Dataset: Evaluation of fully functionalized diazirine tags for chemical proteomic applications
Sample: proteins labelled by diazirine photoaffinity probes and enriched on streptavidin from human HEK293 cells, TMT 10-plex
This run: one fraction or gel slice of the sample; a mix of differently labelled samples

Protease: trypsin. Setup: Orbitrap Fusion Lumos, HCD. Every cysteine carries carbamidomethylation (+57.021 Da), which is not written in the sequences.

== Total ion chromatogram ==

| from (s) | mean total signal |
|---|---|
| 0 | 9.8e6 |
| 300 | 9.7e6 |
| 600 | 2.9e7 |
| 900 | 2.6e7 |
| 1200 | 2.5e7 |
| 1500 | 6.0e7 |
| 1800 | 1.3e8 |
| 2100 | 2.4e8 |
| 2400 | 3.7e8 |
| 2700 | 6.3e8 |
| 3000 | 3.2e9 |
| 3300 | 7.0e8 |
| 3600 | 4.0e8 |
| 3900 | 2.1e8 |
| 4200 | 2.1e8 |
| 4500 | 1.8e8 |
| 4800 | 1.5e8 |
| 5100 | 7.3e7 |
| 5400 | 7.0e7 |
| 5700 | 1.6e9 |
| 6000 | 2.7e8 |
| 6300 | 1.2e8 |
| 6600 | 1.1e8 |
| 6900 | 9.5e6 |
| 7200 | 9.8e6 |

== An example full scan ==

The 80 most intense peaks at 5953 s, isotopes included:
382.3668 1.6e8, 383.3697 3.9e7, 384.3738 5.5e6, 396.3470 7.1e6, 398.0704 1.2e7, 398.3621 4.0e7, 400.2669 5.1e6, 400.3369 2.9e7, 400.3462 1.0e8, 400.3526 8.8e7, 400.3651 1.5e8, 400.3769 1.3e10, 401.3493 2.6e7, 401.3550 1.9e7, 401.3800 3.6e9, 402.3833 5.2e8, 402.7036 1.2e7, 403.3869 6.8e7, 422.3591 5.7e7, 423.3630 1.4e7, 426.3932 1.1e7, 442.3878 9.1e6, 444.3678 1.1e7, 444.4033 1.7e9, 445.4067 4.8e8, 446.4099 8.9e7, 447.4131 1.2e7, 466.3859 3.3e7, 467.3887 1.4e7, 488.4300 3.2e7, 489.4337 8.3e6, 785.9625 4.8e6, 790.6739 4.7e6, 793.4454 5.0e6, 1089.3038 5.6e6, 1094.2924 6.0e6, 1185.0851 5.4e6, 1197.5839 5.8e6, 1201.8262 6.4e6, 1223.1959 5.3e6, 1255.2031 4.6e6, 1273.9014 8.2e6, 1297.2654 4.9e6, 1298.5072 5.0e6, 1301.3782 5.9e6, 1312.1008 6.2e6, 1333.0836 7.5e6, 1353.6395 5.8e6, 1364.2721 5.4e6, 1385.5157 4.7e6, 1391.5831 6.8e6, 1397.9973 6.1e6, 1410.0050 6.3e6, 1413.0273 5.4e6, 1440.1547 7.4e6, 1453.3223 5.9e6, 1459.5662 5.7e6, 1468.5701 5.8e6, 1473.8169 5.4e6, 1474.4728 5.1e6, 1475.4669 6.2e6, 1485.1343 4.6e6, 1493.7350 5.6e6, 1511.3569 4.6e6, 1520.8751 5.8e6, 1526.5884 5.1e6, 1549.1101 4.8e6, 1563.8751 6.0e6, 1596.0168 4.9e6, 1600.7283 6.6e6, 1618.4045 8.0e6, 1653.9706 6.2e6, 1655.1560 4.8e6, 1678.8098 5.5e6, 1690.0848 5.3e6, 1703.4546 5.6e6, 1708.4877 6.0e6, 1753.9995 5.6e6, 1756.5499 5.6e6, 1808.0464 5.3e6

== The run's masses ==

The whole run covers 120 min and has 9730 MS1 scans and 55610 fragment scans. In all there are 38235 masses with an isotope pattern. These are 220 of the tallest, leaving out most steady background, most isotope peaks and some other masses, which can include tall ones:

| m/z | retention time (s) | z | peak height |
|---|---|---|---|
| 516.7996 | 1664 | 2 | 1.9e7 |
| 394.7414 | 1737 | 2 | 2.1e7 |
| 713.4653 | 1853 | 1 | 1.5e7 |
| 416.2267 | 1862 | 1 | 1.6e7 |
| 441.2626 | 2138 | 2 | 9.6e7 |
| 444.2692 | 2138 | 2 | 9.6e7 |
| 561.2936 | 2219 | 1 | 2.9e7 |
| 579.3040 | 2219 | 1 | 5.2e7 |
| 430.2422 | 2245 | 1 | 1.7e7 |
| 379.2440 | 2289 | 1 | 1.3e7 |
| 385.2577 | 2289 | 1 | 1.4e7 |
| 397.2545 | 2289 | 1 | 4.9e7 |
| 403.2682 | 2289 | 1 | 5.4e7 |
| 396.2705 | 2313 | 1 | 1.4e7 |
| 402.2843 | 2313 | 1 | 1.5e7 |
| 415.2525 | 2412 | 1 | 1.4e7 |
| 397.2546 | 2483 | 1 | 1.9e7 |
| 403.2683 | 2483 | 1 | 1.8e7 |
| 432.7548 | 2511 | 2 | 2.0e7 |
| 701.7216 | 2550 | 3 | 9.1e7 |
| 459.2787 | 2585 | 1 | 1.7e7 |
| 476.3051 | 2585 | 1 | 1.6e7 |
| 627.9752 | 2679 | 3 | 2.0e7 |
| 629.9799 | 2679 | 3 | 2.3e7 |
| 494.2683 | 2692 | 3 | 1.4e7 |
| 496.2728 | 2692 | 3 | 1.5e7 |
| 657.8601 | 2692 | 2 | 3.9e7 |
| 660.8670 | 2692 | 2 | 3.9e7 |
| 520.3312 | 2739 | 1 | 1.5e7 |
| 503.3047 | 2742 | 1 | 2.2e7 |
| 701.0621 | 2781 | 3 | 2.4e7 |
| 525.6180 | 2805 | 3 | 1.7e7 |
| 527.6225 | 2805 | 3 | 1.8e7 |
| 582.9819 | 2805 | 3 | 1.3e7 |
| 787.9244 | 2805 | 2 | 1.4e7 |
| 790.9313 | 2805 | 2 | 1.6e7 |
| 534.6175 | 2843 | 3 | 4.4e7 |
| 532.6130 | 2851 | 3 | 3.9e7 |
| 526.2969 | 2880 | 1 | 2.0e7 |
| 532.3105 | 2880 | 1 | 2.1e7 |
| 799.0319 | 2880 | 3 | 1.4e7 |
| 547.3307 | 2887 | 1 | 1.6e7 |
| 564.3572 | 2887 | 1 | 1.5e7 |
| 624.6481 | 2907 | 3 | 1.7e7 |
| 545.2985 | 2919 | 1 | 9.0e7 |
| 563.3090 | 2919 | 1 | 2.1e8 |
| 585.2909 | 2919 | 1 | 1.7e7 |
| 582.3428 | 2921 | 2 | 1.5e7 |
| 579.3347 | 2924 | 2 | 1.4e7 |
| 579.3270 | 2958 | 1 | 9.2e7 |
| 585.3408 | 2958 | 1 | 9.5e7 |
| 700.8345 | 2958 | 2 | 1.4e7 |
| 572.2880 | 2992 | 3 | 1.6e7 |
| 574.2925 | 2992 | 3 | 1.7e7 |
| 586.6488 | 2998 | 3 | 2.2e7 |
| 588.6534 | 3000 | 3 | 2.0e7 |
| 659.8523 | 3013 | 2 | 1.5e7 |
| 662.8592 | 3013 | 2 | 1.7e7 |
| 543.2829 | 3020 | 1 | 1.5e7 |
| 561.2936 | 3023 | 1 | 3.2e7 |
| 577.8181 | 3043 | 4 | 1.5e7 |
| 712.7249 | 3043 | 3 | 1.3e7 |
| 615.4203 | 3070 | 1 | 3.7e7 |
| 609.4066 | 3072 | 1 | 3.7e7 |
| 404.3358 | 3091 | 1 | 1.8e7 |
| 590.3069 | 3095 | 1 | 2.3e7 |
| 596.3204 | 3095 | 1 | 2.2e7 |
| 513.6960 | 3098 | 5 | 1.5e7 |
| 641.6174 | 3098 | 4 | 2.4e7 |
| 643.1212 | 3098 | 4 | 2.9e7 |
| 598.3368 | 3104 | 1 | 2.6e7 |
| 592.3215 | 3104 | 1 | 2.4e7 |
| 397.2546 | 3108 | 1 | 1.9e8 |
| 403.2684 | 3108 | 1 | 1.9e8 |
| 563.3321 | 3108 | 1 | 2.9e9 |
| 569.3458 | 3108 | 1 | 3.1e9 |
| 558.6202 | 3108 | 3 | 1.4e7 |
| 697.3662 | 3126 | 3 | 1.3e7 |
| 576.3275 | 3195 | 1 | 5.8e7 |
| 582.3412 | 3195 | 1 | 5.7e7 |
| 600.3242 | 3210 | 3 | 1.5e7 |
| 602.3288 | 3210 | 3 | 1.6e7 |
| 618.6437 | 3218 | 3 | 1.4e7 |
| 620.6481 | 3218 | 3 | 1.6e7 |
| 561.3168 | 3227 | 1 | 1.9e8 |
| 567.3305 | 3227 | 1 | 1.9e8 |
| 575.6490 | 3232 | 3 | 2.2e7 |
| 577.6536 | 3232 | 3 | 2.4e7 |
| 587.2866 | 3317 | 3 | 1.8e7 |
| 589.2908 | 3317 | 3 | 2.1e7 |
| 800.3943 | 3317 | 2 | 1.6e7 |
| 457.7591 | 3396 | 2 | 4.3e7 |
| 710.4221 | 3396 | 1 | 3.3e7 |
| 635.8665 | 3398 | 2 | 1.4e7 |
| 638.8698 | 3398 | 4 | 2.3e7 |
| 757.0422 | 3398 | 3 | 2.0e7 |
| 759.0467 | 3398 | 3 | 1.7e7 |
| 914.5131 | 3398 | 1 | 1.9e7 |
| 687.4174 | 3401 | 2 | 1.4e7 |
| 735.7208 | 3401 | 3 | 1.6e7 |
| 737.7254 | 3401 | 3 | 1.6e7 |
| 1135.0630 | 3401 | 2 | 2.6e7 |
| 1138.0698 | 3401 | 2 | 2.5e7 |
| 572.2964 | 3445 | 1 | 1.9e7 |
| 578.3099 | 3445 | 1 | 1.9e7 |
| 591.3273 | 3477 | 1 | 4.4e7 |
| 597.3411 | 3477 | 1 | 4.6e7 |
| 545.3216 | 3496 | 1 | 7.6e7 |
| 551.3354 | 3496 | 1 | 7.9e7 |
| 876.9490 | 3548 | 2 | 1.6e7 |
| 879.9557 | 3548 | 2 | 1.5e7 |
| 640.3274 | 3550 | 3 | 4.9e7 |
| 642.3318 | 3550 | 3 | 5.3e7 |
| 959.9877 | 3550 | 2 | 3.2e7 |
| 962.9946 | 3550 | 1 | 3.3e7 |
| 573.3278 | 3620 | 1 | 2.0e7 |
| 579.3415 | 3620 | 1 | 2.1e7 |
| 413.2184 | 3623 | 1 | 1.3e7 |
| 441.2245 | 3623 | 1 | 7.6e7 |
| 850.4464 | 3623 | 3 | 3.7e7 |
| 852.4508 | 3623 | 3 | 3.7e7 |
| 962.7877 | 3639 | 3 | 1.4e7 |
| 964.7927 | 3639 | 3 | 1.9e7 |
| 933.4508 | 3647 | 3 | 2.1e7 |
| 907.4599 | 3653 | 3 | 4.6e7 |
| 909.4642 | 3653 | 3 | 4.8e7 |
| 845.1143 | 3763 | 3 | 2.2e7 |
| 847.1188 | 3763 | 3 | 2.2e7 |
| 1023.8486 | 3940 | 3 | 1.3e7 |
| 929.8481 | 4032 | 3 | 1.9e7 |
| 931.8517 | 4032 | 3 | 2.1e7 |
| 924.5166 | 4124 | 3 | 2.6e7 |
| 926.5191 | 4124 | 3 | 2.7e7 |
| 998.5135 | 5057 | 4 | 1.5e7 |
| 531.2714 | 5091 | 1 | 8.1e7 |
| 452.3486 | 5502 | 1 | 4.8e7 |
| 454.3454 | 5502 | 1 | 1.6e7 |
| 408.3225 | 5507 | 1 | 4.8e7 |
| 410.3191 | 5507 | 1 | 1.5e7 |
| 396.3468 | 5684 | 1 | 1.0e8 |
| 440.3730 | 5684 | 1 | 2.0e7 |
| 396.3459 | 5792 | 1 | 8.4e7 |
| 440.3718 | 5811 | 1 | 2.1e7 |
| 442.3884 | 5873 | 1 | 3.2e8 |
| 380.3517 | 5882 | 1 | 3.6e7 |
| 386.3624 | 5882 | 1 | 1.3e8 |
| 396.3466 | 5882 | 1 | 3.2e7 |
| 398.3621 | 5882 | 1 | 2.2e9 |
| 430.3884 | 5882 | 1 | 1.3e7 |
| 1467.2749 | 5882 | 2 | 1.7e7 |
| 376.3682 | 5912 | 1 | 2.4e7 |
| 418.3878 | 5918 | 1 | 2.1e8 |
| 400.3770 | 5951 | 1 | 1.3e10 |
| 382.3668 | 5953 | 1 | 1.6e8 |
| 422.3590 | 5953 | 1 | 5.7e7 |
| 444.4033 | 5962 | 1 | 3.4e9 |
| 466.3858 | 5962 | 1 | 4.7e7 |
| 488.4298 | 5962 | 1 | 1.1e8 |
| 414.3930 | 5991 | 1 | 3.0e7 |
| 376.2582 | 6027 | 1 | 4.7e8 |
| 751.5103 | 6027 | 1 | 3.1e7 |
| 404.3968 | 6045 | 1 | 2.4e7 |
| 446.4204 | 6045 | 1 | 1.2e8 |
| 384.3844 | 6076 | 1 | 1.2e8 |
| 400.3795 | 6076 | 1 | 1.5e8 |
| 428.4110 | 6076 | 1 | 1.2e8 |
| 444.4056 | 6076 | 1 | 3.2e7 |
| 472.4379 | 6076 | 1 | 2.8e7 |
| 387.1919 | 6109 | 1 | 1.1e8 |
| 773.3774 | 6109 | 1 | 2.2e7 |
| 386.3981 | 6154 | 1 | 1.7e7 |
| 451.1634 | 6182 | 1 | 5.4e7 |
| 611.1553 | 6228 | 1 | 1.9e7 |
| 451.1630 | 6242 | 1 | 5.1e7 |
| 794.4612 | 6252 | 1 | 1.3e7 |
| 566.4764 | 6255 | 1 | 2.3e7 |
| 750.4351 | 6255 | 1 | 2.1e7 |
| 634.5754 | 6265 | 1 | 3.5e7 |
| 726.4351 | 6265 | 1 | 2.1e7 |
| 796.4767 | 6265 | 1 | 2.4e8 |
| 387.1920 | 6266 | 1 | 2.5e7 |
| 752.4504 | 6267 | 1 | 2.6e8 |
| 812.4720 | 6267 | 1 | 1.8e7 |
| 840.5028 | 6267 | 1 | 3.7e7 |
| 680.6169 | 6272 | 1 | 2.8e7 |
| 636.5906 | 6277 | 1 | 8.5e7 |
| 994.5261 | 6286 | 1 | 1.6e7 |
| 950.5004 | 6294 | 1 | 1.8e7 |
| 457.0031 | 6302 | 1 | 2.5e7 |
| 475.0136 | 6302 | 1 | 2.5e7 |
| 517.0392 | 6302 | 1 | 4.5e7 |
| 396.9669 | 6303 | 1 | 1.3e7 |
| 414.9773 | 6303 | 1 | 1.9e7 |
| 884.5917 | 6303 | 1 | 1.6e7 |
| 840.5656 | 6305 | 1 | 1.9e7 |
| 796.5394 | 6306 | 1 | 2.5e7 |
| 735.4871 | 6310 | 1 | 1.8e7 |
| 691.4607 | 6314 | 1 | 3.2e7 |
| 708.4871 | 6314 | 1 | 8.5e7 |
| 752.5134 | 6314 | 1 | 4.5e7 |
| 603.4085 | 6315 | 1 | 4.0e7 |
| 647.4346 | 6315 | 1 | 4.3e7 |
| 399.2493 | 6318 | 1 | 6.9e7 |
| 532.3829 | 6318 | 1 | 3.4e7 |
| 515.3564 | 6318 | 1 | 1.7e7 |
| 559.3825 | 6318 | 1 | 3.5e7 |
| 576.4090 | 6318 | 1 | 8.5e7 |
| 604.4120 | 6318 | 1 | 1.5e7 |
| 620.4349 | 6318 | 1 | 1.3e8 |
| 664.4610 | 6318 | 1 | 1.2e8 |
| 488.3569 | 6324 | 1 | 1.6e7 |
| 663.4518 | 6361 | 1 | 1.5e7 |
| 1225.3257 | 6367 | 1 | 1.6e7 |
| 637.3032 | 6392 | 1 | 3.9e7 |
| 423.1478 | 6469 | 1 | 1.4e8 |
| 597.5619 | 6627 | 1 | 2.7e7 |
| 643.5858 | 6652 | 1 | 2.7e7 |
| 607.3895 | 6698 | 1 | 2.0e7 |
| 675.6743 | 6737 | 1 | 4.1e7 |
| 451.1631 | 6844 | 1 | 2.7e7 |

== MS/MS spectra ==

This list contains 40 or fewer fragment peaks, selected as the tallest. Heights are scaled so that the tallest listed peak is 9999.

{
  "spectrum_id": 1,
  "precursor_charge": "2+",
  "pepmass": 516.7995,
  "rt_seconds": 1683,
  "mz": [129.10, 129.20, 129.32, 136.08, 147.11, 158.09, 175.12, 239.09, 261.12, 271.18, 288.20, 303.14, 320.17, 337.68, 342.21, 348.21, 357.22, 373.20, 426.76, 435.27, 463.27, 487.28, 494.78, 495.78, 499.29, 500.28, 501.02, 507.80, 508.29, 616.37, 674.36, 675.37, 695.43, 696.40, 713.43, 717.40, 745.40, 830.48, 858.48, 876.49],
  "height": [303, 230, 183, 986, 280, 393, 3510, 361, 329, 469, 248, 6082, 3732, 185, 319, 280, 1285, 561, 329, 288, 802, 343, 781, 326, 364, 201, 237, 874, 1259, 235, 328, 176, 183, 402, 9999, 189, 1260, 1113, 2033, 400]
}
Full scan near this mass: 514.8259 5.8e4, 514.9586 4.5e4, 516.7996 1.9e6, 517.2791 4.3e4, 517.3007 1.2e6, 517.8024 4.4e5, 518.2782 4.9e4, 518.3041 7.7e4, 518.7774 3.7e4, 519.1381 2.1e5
Top candidate: YRPGTVALR
Estimated probability: 99%
Assignments:
136.08 imm Y
158.09 y1-NH3
175.12 y1
271.18 y2-NH3
288.20 y2
303.14 b2-NH3
320.17 b2
337.68 b6++
342.21 y3-NH3
348.21 y7-H2O++
357.22 y7++
373.20 b7++
426.76 y8-NH3++
435.27 y8++
507.80 parent-H2O++
508.29 parent-NH3++
616.37 y6
674.36 b6
696.40 y7-NH3
713.43 y7
717.40 a7
745.40 b7
830.48 a8
858.48 b8

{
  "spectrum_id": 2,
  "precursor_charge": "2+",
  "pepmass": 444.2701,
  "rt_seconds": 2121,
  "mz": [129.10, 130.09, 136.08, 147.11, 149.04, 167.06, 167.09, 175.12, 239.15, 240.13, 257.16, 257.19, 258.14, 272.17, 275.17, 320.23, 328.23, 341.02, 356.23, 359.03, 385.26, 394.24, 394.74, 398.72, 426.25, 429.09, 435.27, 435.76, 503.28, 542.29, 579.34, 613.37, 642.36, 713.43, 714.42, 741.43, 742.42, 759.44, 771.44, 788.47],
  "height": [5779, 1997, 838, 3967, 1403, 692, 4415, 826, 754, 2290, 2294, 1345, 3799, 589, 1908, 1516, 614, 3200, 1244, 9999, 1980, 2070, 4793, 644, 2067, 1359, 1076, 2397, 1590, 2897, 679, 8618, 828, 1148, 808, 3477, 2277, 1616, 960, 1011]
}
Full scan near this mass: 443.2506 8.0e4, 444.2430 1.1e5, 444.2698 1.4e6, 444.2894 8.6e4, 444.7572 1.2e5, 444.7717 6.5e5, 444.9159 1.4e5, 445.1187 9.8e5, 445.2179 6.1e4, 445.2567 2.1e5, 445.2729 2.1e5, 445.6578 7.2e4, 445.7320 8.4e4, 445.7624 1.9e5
Top candidate: KQKEVQK
Estimated probability: 95%
Assignments:
129.10 y1-H2O
130.09 y1-NH3
147.11 y1
239.15 b2-H2O
240.13 b2-NH3
257.16 b2
258.14 y2-NH3
275.17 y2
356.23 y3-H2O
385.26 b3
435.27 parent-H2O++
435.76 parent-NH3++
503.28 y4
613.37 b5
713.43 a6
741.43 b6
742.42 y6-NH3
759.44 y6

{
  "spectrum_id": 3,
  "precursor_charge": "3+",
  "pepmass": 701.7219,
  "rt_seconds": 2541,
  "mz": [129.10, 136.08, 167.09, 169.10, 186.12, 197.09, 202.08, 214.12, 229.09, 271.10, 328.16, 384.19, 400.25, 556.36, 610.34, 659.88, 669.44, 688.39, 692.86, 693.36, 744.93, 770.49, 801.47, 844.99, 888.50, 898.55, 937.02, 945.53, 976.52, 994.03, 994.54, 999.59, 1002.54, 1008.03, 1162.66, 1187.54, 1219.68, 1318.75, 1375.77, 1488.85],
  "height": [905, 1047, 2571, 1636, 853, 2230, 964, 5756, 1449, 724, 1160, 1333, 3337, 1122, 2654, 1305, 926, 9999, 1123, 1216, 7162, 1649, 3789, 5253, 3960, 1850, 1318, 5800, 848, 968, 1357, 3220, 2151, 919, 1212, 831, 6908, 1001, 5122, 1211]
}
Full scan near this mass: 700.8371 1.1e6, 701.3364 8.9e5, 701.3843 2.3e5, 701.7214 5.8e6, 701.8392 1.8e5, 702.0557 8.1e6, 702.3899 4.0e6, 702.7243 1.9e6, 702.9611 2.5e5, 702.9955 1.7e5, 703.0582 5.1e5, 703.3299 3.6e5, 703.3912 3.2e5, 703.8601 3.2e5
Top candidate: VNNSSLIGVGYTQTLRPGVK
Estimated probability: 99%
Assignments:
129.10 y1-H2O
136.08 imm Y
186.12 a2
197.09 b2-NH3
202.08 internal-NS
214.12 b2
229.09 internal-NN
328.16 b3
400.25 y4
556.36 y5
610.34 y11++
659.88 y12++
669.44 y6
688.39 y13++
744.93 y14++
770.49 y7
801.47 y15++
844.99 y16++
888.50 y17++
898.55 y8
937.02 y18-NH3++
945.53 y18++
994.03 y19-NH3++
994.54 y19-NH3++ isotope
999.59 y9
1002.54 y19++
1162.66 y10
1219.68 y11
1318.75 y12
1375.77 y13
1488.85 y14

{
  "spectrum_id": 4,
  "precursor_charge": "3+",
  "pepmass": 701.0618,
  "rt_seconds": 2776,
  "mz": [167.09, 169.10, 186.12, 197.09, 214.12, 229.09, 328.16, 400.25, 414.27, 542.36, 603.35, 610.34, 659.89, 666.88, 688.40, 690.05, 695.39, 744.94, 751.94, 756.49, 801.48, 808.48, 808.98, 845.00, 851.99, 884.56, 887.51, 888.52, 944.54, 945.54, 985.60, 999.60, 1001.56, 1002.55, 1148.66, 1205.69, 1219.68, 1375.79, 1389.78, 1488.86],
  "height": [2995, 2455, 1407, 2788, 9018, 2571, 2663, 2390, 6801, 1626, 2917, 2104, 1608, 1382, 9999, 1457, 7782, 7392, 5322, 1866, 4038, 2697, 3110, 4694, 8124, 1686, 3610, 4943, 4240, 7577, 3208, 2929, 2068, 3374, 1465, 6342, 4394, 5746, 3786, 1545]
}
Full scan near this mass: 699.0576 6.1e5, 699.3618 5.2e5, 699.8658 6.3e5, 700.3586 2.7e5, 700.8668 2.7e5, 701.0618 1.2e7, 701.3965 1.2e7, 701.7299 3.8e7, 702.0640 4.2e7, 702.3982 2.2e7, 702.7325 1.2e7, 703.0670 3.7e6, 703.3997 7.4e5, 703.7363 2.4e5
Top candidate: VNNASLIGLGYTQTLRPGVK
Estimated probability: 99%
Assignments:
186.12 a2
197.09 b2-NH3
214.12 b2
229.09 internal-NN
328.16 b3
400.25 y4
610.34 y11++
666.88 y12++
695.39 y13++
751.94 y14++
808.48 y15++
808.98 y15++ isotope
851.99 y16++
887.51 y17++
944.54 y18++
999.60 y9
1001.56 y19++
1219.68 y11
1389.78 y13

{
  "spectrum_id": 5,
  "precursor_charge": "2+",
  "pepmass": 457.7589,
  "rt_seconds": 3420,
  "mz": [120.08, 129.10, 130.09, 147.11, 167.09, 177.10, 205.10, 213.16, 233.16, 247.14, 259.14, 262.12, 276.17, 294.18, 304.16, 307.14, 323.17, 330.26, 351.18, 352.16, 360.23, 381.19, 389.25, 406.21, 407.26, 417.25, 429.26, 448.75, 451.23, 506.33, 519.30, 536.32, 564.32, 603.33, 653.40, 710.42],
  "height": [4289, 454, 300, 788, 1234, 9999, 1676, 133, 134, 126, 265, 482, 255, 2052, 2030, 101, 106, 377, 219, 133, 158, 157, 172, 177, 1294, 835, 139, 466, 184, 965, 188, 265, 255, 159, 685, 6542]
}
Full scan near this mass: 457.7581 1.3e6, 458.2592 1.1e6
Top candidate: GFGFVLFK
Estimated probability: 99%
Assignments:
120.08 imm F
129.10 y1-H2O
130.09 y1-NH3
147.11 y1
177.10 a2
205.10 b2
213.16 internal-VL
247.14 internal-FV
262.12 b3
276.17 y2-H2O
294.18 y2
304.16 internal-GFV
352.16 internal-FGF
360.23 internal-FVL
389.25 y3-H2O
407.26 y3
417.25 internal-GFVL
448.75 parent-H2O++
451.23 internal-FGFV
506.33 y4
603.33 b6-H2O
653.40 y5
710.42 y6

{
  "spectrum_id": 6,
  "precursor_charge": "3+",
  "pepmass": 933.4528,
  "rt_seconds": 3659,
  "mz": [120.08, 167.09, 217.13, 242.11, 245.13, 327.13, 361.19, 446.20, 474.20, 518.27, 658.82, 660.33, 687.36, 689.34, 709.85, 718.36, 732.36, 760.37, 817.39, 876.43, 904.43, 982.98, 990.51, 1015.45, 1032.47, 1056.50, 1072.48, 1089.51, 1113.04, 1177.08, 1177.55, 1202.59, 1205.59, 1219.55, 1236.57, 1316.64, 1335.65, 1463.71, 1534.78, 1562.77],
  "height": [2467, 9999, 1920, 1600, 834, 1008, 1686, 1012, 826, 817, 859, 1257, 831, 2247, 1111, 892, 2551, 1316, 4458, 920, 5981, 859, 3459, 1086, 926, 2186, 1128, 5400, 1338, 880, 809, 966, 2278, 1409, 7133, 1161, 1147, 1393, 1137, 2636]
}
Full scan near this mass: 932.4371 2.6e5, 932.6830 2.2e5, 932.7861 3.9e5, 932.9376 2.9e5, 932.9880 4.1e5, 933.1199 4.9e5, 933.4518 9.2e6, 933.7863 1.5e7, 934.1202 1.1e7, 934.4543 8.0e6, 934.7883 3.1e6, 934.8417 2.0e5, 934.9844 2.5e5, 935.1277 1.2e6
Top candidate: SGPFGQIFRPDNFVFGQSGAGNNWAK
Estimated probability: 99%
Assignments:
120.08 imm F
217.13 internal-PF-CO
242.11 b3
245.13 internal-PF
327.13 internal-PDN
361.19 internal-NFV
446.20 b5
474.20 internal-PDNF
518.27 y4
658.82 b12++
689.34 y6
732.36 b13++
760.37 y7
817.39 y8
904.43 y9
982.98 y18++
990.51 b9
1015.45 y10-NH3
1032.47 y10
1056.50 y19++
1072.48 y11-NH3
1089.51 y11
1113.04 y20++
1177.08 y21++
1202.59 b11
1205.59 y22++
1219.55 y12-NH3
1236.57 y12
1316.64 b12
1335.65 y13
1463.71 b13
1534.78 a14
1562.77 b14

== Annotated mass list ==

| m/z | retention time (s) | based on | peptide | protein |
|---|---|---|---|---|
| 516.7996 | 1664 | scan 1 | YRPGTVALR | H3-3A (or a close relative) |
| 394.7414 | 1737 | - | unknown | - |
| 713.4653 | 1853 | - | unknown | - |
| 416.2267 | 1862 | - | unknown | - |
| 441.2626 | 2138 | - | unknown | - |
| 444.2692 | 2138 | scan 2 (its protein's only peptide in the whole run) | KQKEVQK | MACO1 (rests on one peptide) |
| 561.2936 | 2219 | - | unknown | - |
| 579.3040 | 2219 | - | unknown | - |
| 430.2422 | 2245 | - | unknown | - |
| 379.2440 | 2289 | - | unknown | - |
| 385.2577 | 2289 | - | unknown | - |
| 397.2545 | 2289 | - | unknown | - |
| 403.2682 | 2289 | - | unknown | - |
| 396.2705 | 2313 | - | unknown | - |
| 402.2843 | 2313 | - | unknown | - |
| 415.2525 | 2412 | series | probably a PEG-type polymer or detergent, in a series 44.026 Da apart in neutral mass | - |
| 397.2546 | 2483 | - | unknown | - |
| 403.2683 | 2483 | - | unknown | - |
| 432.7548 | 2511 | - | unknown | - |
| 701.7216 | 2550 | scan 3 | VNNSSLIGVGYTQTLRPGVK | VDAC2 |
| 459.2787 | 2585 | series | probably a PEG-type polymer or detergent, in a series 44.026 Da apart in neutral mass | - |
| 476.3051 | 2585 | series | probably a PEG-type polymer or detergent, in a series 44.026 Da apart in neutral mass | - |
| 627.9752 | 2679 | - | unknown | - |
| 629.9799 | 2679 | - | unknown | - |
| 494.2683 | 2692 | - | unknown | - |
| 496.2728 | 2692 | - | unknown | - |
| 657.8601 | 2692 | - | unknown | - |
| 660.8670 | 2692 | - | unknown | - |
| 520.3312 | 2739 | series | probably a PEG-type polymer or detergent, in a series 44.026 Da apart in neutral mass | - |
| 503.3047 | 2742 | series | probably a PEG-type polymer or detergent, in a series 44.026 Da apart in neutral mass | - |
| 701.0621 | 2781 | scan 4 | VNNASLIGLGYTQTLRPGVK | VDAC3 |
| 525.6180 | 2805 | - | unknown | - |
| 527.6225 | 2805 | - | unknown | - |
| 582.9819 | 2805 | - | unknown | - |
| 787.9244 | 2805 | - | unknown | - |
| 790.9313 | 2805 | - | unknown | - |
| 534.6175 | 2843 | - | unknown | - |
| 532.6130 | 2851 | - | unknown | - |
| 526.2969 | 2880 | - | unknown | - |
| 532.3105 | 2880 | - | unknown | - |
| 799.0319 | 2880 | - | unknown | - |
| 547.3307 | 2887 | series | probably a PEG-type polymer or detergent, in a series 44.026 Da apart in neutral mass | - |
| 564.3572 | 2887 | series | probably a PEG-type polymer or detergent, in a series 44.026 Da apart in neutral mass | - |
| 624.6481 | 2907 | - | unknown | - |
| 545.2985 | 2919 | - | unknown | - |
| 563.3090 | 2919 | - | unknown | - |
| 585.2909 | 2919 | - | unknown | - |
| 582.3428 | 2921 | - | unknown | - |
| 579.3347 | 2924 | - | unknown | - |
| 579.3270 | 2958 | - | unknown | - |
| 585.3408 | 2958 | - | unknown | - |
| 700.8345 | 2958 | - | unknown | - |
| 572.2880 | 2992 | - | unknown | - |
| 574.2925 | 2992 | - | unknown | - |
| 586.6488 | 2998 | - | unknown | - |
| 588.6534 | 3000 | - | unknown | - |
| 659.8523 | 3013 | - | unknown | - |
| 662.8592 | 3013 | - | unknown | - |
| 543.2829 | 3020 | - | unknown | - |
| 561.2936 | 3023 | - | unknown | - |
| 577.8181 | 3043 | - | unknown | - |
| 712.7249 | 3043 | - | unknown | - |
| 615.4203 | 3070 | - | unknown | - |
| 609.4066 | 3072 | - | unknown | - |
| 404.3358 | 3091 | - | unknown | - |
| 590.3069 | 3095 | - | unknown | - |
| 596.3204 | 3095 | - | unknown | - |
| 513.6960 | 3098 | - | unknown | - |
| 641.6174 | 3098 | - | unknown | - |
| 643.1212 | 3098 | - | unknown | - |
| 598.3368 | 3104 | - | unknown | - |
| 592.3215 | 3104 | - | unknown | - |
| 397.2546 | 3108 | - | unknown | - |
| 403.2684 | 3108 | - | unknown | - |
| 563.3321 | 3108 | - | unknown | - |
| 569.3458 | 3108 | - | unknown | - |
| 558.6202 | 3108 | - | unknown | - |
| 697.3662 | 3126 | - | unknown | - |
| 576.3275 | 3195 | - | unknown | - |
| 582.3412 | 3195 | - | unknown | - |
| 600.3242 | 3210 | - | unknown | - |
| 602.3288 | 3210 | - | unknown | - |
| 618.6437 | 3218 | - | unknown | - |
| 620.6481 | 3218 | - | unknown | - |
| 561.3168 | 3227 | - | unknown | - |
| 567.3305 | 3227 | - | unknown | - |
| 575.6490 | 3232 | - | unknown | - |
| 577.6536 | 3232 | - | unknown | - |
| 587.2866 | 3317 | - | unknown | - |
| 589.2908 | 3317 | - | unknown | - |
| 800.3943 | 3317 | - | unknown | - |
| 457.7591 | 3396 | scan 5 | GFGFVLFK | HNRNPD (or a close relative) |
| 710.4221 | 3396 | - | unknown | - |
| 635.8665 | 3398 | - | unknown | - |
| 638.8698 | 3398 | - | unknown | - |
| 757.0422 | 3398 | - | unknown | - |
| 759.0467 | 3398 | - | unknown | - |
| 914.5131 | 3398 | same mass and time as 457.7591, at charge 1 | GFGFVLFK | HNRNPD (or a close relative) |
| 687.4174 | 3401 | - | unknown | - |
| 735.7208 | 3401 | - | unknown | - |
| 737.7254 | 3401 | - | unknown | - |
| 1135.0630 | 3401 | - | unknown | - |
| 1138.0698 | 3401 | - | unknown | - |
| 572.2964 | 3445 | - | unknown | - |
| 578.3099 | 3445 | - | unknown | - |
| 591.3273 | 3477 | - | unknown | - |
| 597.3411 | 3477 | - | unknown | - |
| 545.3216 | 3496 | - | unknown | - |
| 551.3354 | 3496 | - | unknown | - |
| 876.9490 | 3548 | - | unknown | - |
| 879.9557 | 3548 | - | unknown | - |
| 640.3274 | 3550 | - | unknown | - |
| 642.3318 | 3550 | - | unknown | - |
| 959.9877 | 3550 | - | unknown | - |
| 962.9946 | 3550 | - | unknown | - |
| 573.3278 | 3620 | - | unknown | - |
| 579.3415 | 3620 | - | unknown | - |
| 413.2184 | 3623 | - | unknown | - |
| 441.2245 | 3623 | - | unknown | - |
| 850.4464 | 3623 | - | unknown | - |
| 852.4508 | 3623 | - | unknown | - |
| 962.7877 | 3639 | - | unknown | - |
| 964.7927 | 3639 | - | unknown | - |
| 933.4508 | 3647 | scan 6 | SGPFGQIFRPDNFVFGQSGAGNNWAK | TUBB (or a close relative) |
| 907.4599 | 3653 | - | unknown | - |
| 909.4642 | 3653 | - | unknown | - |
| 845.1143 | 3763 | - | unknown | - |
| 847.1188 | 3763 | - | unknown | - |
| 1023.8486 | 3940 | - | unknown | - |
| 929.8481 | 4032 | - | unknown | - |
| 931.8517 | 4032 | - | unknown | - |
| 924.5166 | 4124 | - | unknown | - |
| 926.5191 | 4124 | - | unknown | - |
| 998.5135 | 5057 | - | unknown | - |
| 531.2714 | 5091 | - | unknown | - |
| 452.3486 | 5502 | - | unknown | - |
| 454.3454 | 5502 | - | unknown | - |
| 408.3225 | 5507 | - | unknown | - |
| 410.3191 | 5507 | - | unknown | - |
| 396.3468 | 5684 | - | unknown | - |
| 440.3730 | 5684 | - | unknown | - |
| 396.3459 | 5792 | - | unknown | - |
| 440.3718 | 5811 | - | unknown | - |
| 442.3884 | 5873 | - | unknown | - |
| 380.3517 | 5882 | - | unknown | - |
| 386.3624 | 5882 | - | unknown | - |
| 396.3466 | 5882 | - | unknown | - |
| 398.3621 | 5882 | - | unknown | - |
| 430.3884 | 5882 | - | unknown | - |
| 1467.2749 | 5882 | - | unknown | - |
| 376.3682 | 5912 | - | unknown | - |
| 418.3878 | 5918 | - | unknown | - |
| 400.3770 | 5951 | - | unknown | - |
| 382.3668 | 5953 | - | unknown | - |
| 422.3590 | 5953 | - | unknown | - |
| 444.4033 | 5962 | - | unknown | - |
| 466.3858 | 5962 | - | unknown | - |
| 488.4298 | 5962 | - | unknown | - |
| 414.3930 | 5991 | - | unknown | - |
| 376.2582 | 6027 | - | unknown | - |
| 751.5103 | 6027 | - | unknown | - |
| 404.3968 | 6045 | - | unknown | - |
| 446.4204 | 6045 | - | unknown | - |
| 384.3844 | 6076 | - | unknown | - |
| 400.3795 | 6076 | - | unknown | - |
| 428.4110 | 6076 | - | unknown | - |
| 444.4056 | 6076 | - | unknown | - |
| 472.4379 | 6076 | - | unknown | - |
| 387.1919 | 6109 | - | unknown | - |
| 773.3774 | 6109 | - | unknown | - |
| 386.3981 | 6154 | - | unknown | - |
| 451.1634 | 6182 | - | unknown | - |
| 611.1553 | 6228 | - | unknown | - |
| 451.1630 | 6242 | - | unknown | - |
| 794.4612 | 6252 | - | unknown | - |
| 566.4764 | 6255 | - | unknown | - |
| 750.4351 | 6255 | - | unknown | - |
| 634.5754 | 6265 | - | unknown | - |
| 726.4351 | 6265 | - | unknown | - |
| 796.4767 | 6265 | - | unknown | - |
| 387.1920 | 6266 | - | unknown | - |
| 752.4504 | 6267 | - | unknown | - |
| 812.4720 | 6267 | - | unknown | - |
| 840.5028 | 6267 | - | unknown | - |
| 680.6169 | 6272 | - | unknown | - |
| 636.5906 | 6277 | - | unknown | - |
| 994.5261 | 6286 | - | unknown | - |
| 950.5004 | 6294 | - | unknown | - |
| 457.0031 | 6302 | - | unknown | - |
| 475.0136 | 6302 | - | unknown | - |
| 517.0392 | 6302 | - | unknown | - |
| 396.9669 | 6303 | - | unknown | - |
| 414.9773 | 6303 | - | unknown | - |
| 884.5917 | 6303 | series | probably a PEG-type polymer or detergent, in a series 44.026 Da apart in neutral mass | - |
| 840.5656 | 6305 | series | probably a PEG-type polymer or detergent, in a series 44.026 Da apart in neutral mass | - |
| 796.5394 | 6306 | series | probably a PEG-type polymer or detergent, in a series 44.026 Da apart in neutral mass | - |
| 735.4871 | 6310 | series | probably a PEG-type polymer or detergent, in a series 44.026 Da apart in neutral mass | - |
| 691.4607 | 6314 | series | probably a PEG-type polymer or detergent, in a series 44.026 Da apart in neutral mass | - |
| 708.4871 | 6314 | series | probably a PEG-type polymer or detergent, in a series 44.026 Da apart in neutral mass | - |
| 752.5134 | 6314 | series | probably a PEG-type polymer or detergent, in a series 44.026 Da apart in neutral mass | - |
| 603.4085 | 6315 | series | probably a PEG-type polymer or detergent, in a series 44.026 Da apart in neutral mass | - |
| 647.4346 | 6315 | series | probably a PEG-type polymer or detergent, in a series 44.026 Da apart in neutral mass | - |
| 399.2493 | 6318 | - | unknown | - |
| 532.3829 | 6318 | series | probably a PEG-type polymer or detergent, in a series 44.026 Da apart in neutral mass | - |
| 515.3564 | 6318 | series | probably a PEG-type polymer or detergent, in a series 44.026 Da apart in neutral mass | - |
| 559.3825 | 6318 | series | probably a PEG-type polymer or detergent, in a series 44.026 Da apart in neutral mass | - |
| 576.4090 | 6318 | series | probably a PEG-type polymer or detergent, in a series 44.026 Da apart in neutral mass | - |
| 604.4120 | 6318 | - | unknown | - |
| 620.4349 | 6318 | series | probably a PEG-type polymer or detergent, in a series 44.026 Da apart in neutral mass | - |
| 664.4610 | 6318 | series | probably a PEG-type polymer or detergent, in a series 44.026 Da apart in neutral mass | - |
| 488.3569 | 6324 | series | probably a PEG-type polymer or detergent, in a series 44.026 Da apart in neutral mass | - |
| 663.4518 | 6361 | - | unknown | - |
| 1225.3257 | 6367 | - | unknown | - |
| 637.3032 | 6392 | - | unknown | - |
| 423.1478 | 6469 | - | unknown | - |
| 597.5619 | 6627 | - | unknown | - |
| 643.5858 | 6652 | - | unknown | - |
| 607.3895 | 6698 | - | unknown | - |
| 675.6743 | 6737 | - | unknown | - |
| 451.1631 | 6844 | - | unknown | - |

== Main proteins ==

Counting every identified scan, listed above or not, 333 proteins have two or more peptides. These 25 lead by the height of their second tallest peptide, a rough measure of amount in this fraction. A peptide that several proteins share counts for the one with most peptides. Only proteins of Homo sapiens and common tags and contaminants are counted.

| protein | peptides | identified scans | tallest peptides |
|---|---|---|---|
| Tubulin beta chain (TUBB, P07437) | 16 | 47 | 2.1e7 1.8e7 1.0e7 |
| ADP/ATP translocase 2 (SLC25A5, P05141) | 25 | 51 | 6.3e7 1.3e7 6.6e6 |
| Histone H2A type 2-A (H2AC18, Q6FI13) (or a close relative) | 4 | 35 | 2.1e8 1.2e7 7.2e6 |
| Heterogeneous nuclear ribonucleoprotein A/B (HNRNPAB, Q99729) | 9 | 12 | 1.2e7 8.7e6 3.3e6 |
| Histone H4 (H4C1, P62805) | 13 | 22 | 6.0e6 5.6e6 3.8e6 |
| ER lumen protein-retaining receptor 1 (KDELR1, P24390) | 3 | 21 | 8.7e6 5.6e6 3.1e6 |
| Non-selective voltage-gated ion channel VDAC1 (VDAC1, P21796) | 15 | 23 | 6.5e7 4.8e6 4.5e6 |
| Histone H3.3 (H3-3A, P84243) (or a close relative) | 8 | 12 | 1.9e7 4.8e6 1.4e6 |
| Non-selective voltage-gated ion channel VDAC2 (VDAC2, P45880) | 22 | 32 | 9.1e7 4.1e6 3.8e6 |
| Heat shock protein HSP 90-alpha (HSP90AA1, P07900) | 4 | 10 | 5.4e6 4.1e6 0 |
| Actin, cytoplasmic 2 (ACTG1, P63261) (or a close relative) | 14 | 53 | 6.0e6 4.0e6 1.5e6 |
| Vimentin (VIM, P08670) | 16 | 18 | 8.2e6 3.8e6 1.7e6 |
| Heterogeneous nuclear ribonucleoprotein A1 (HNRNPA1, P09651) | 16 | 24 | 6.3e6 3.6e6 7.9e5 |
| Heat shock protein HSP 90-beta (HSP90AB1, P08238) | 12 | 16 | 3.8e6 3.4e6 3.1e6 |
| Nucleophosmin (NPM1, P06748) | 6 | 10 | 6.3e6 3.3e6 7.3e5 |
| Tripeptidyl-peptidase 1 (TPP1, O14773) | 5 | 5 | 3.6e6 3.2e6 5.8e5 |
| Heterogeneous nuclear ribonucleoprotein M (HNRNPM, P52272) | 8 | 31 | 5.9e6 2.8e6 9.7e5 |
| Prohibitin-2 (PHB2, Q99623) | 10 | 13 | 1.0e7 2.6e6 2.6e6 |
| Tubulin alpha-1A chain (TUBA1A, Q71U36) (or a close relative) | 13 | 20 | 4.2e6 2.4e6 1.8e6 |
| Mitochondrial carrier homolog 2 (MTCH2, Q9Y6C9) | 12 | 14 | 6.1e6 2.4e6 2.1e6 |
| Calnexin (CANX, P27824) | 5 | 12 | 4.5e6 2.3e6 2.5e5 |
| ATP-dependent RNA helicase A (DHX9, Q08211) | 8 | 12 | 2.6e6 2.2e6 1.9e6 |
| Heterogeneous nuclear ribonucleoprotein D0 (HNRNPD, Q14103) | 6 | 9 | 4.3e7 2.2e6 8.8e5 |
| ATP synthase peripheral stalk subunit b, mitochondrial (ATP5PB, P24539) | 11 | 18 | 5.5e6 2.0e6 9.5e5 |
| ER membrane protein complex subunit 5 (MMGT1, Q8N4V1) | 4 | 11 | 5.1e6 1.9e6 2.6e5 |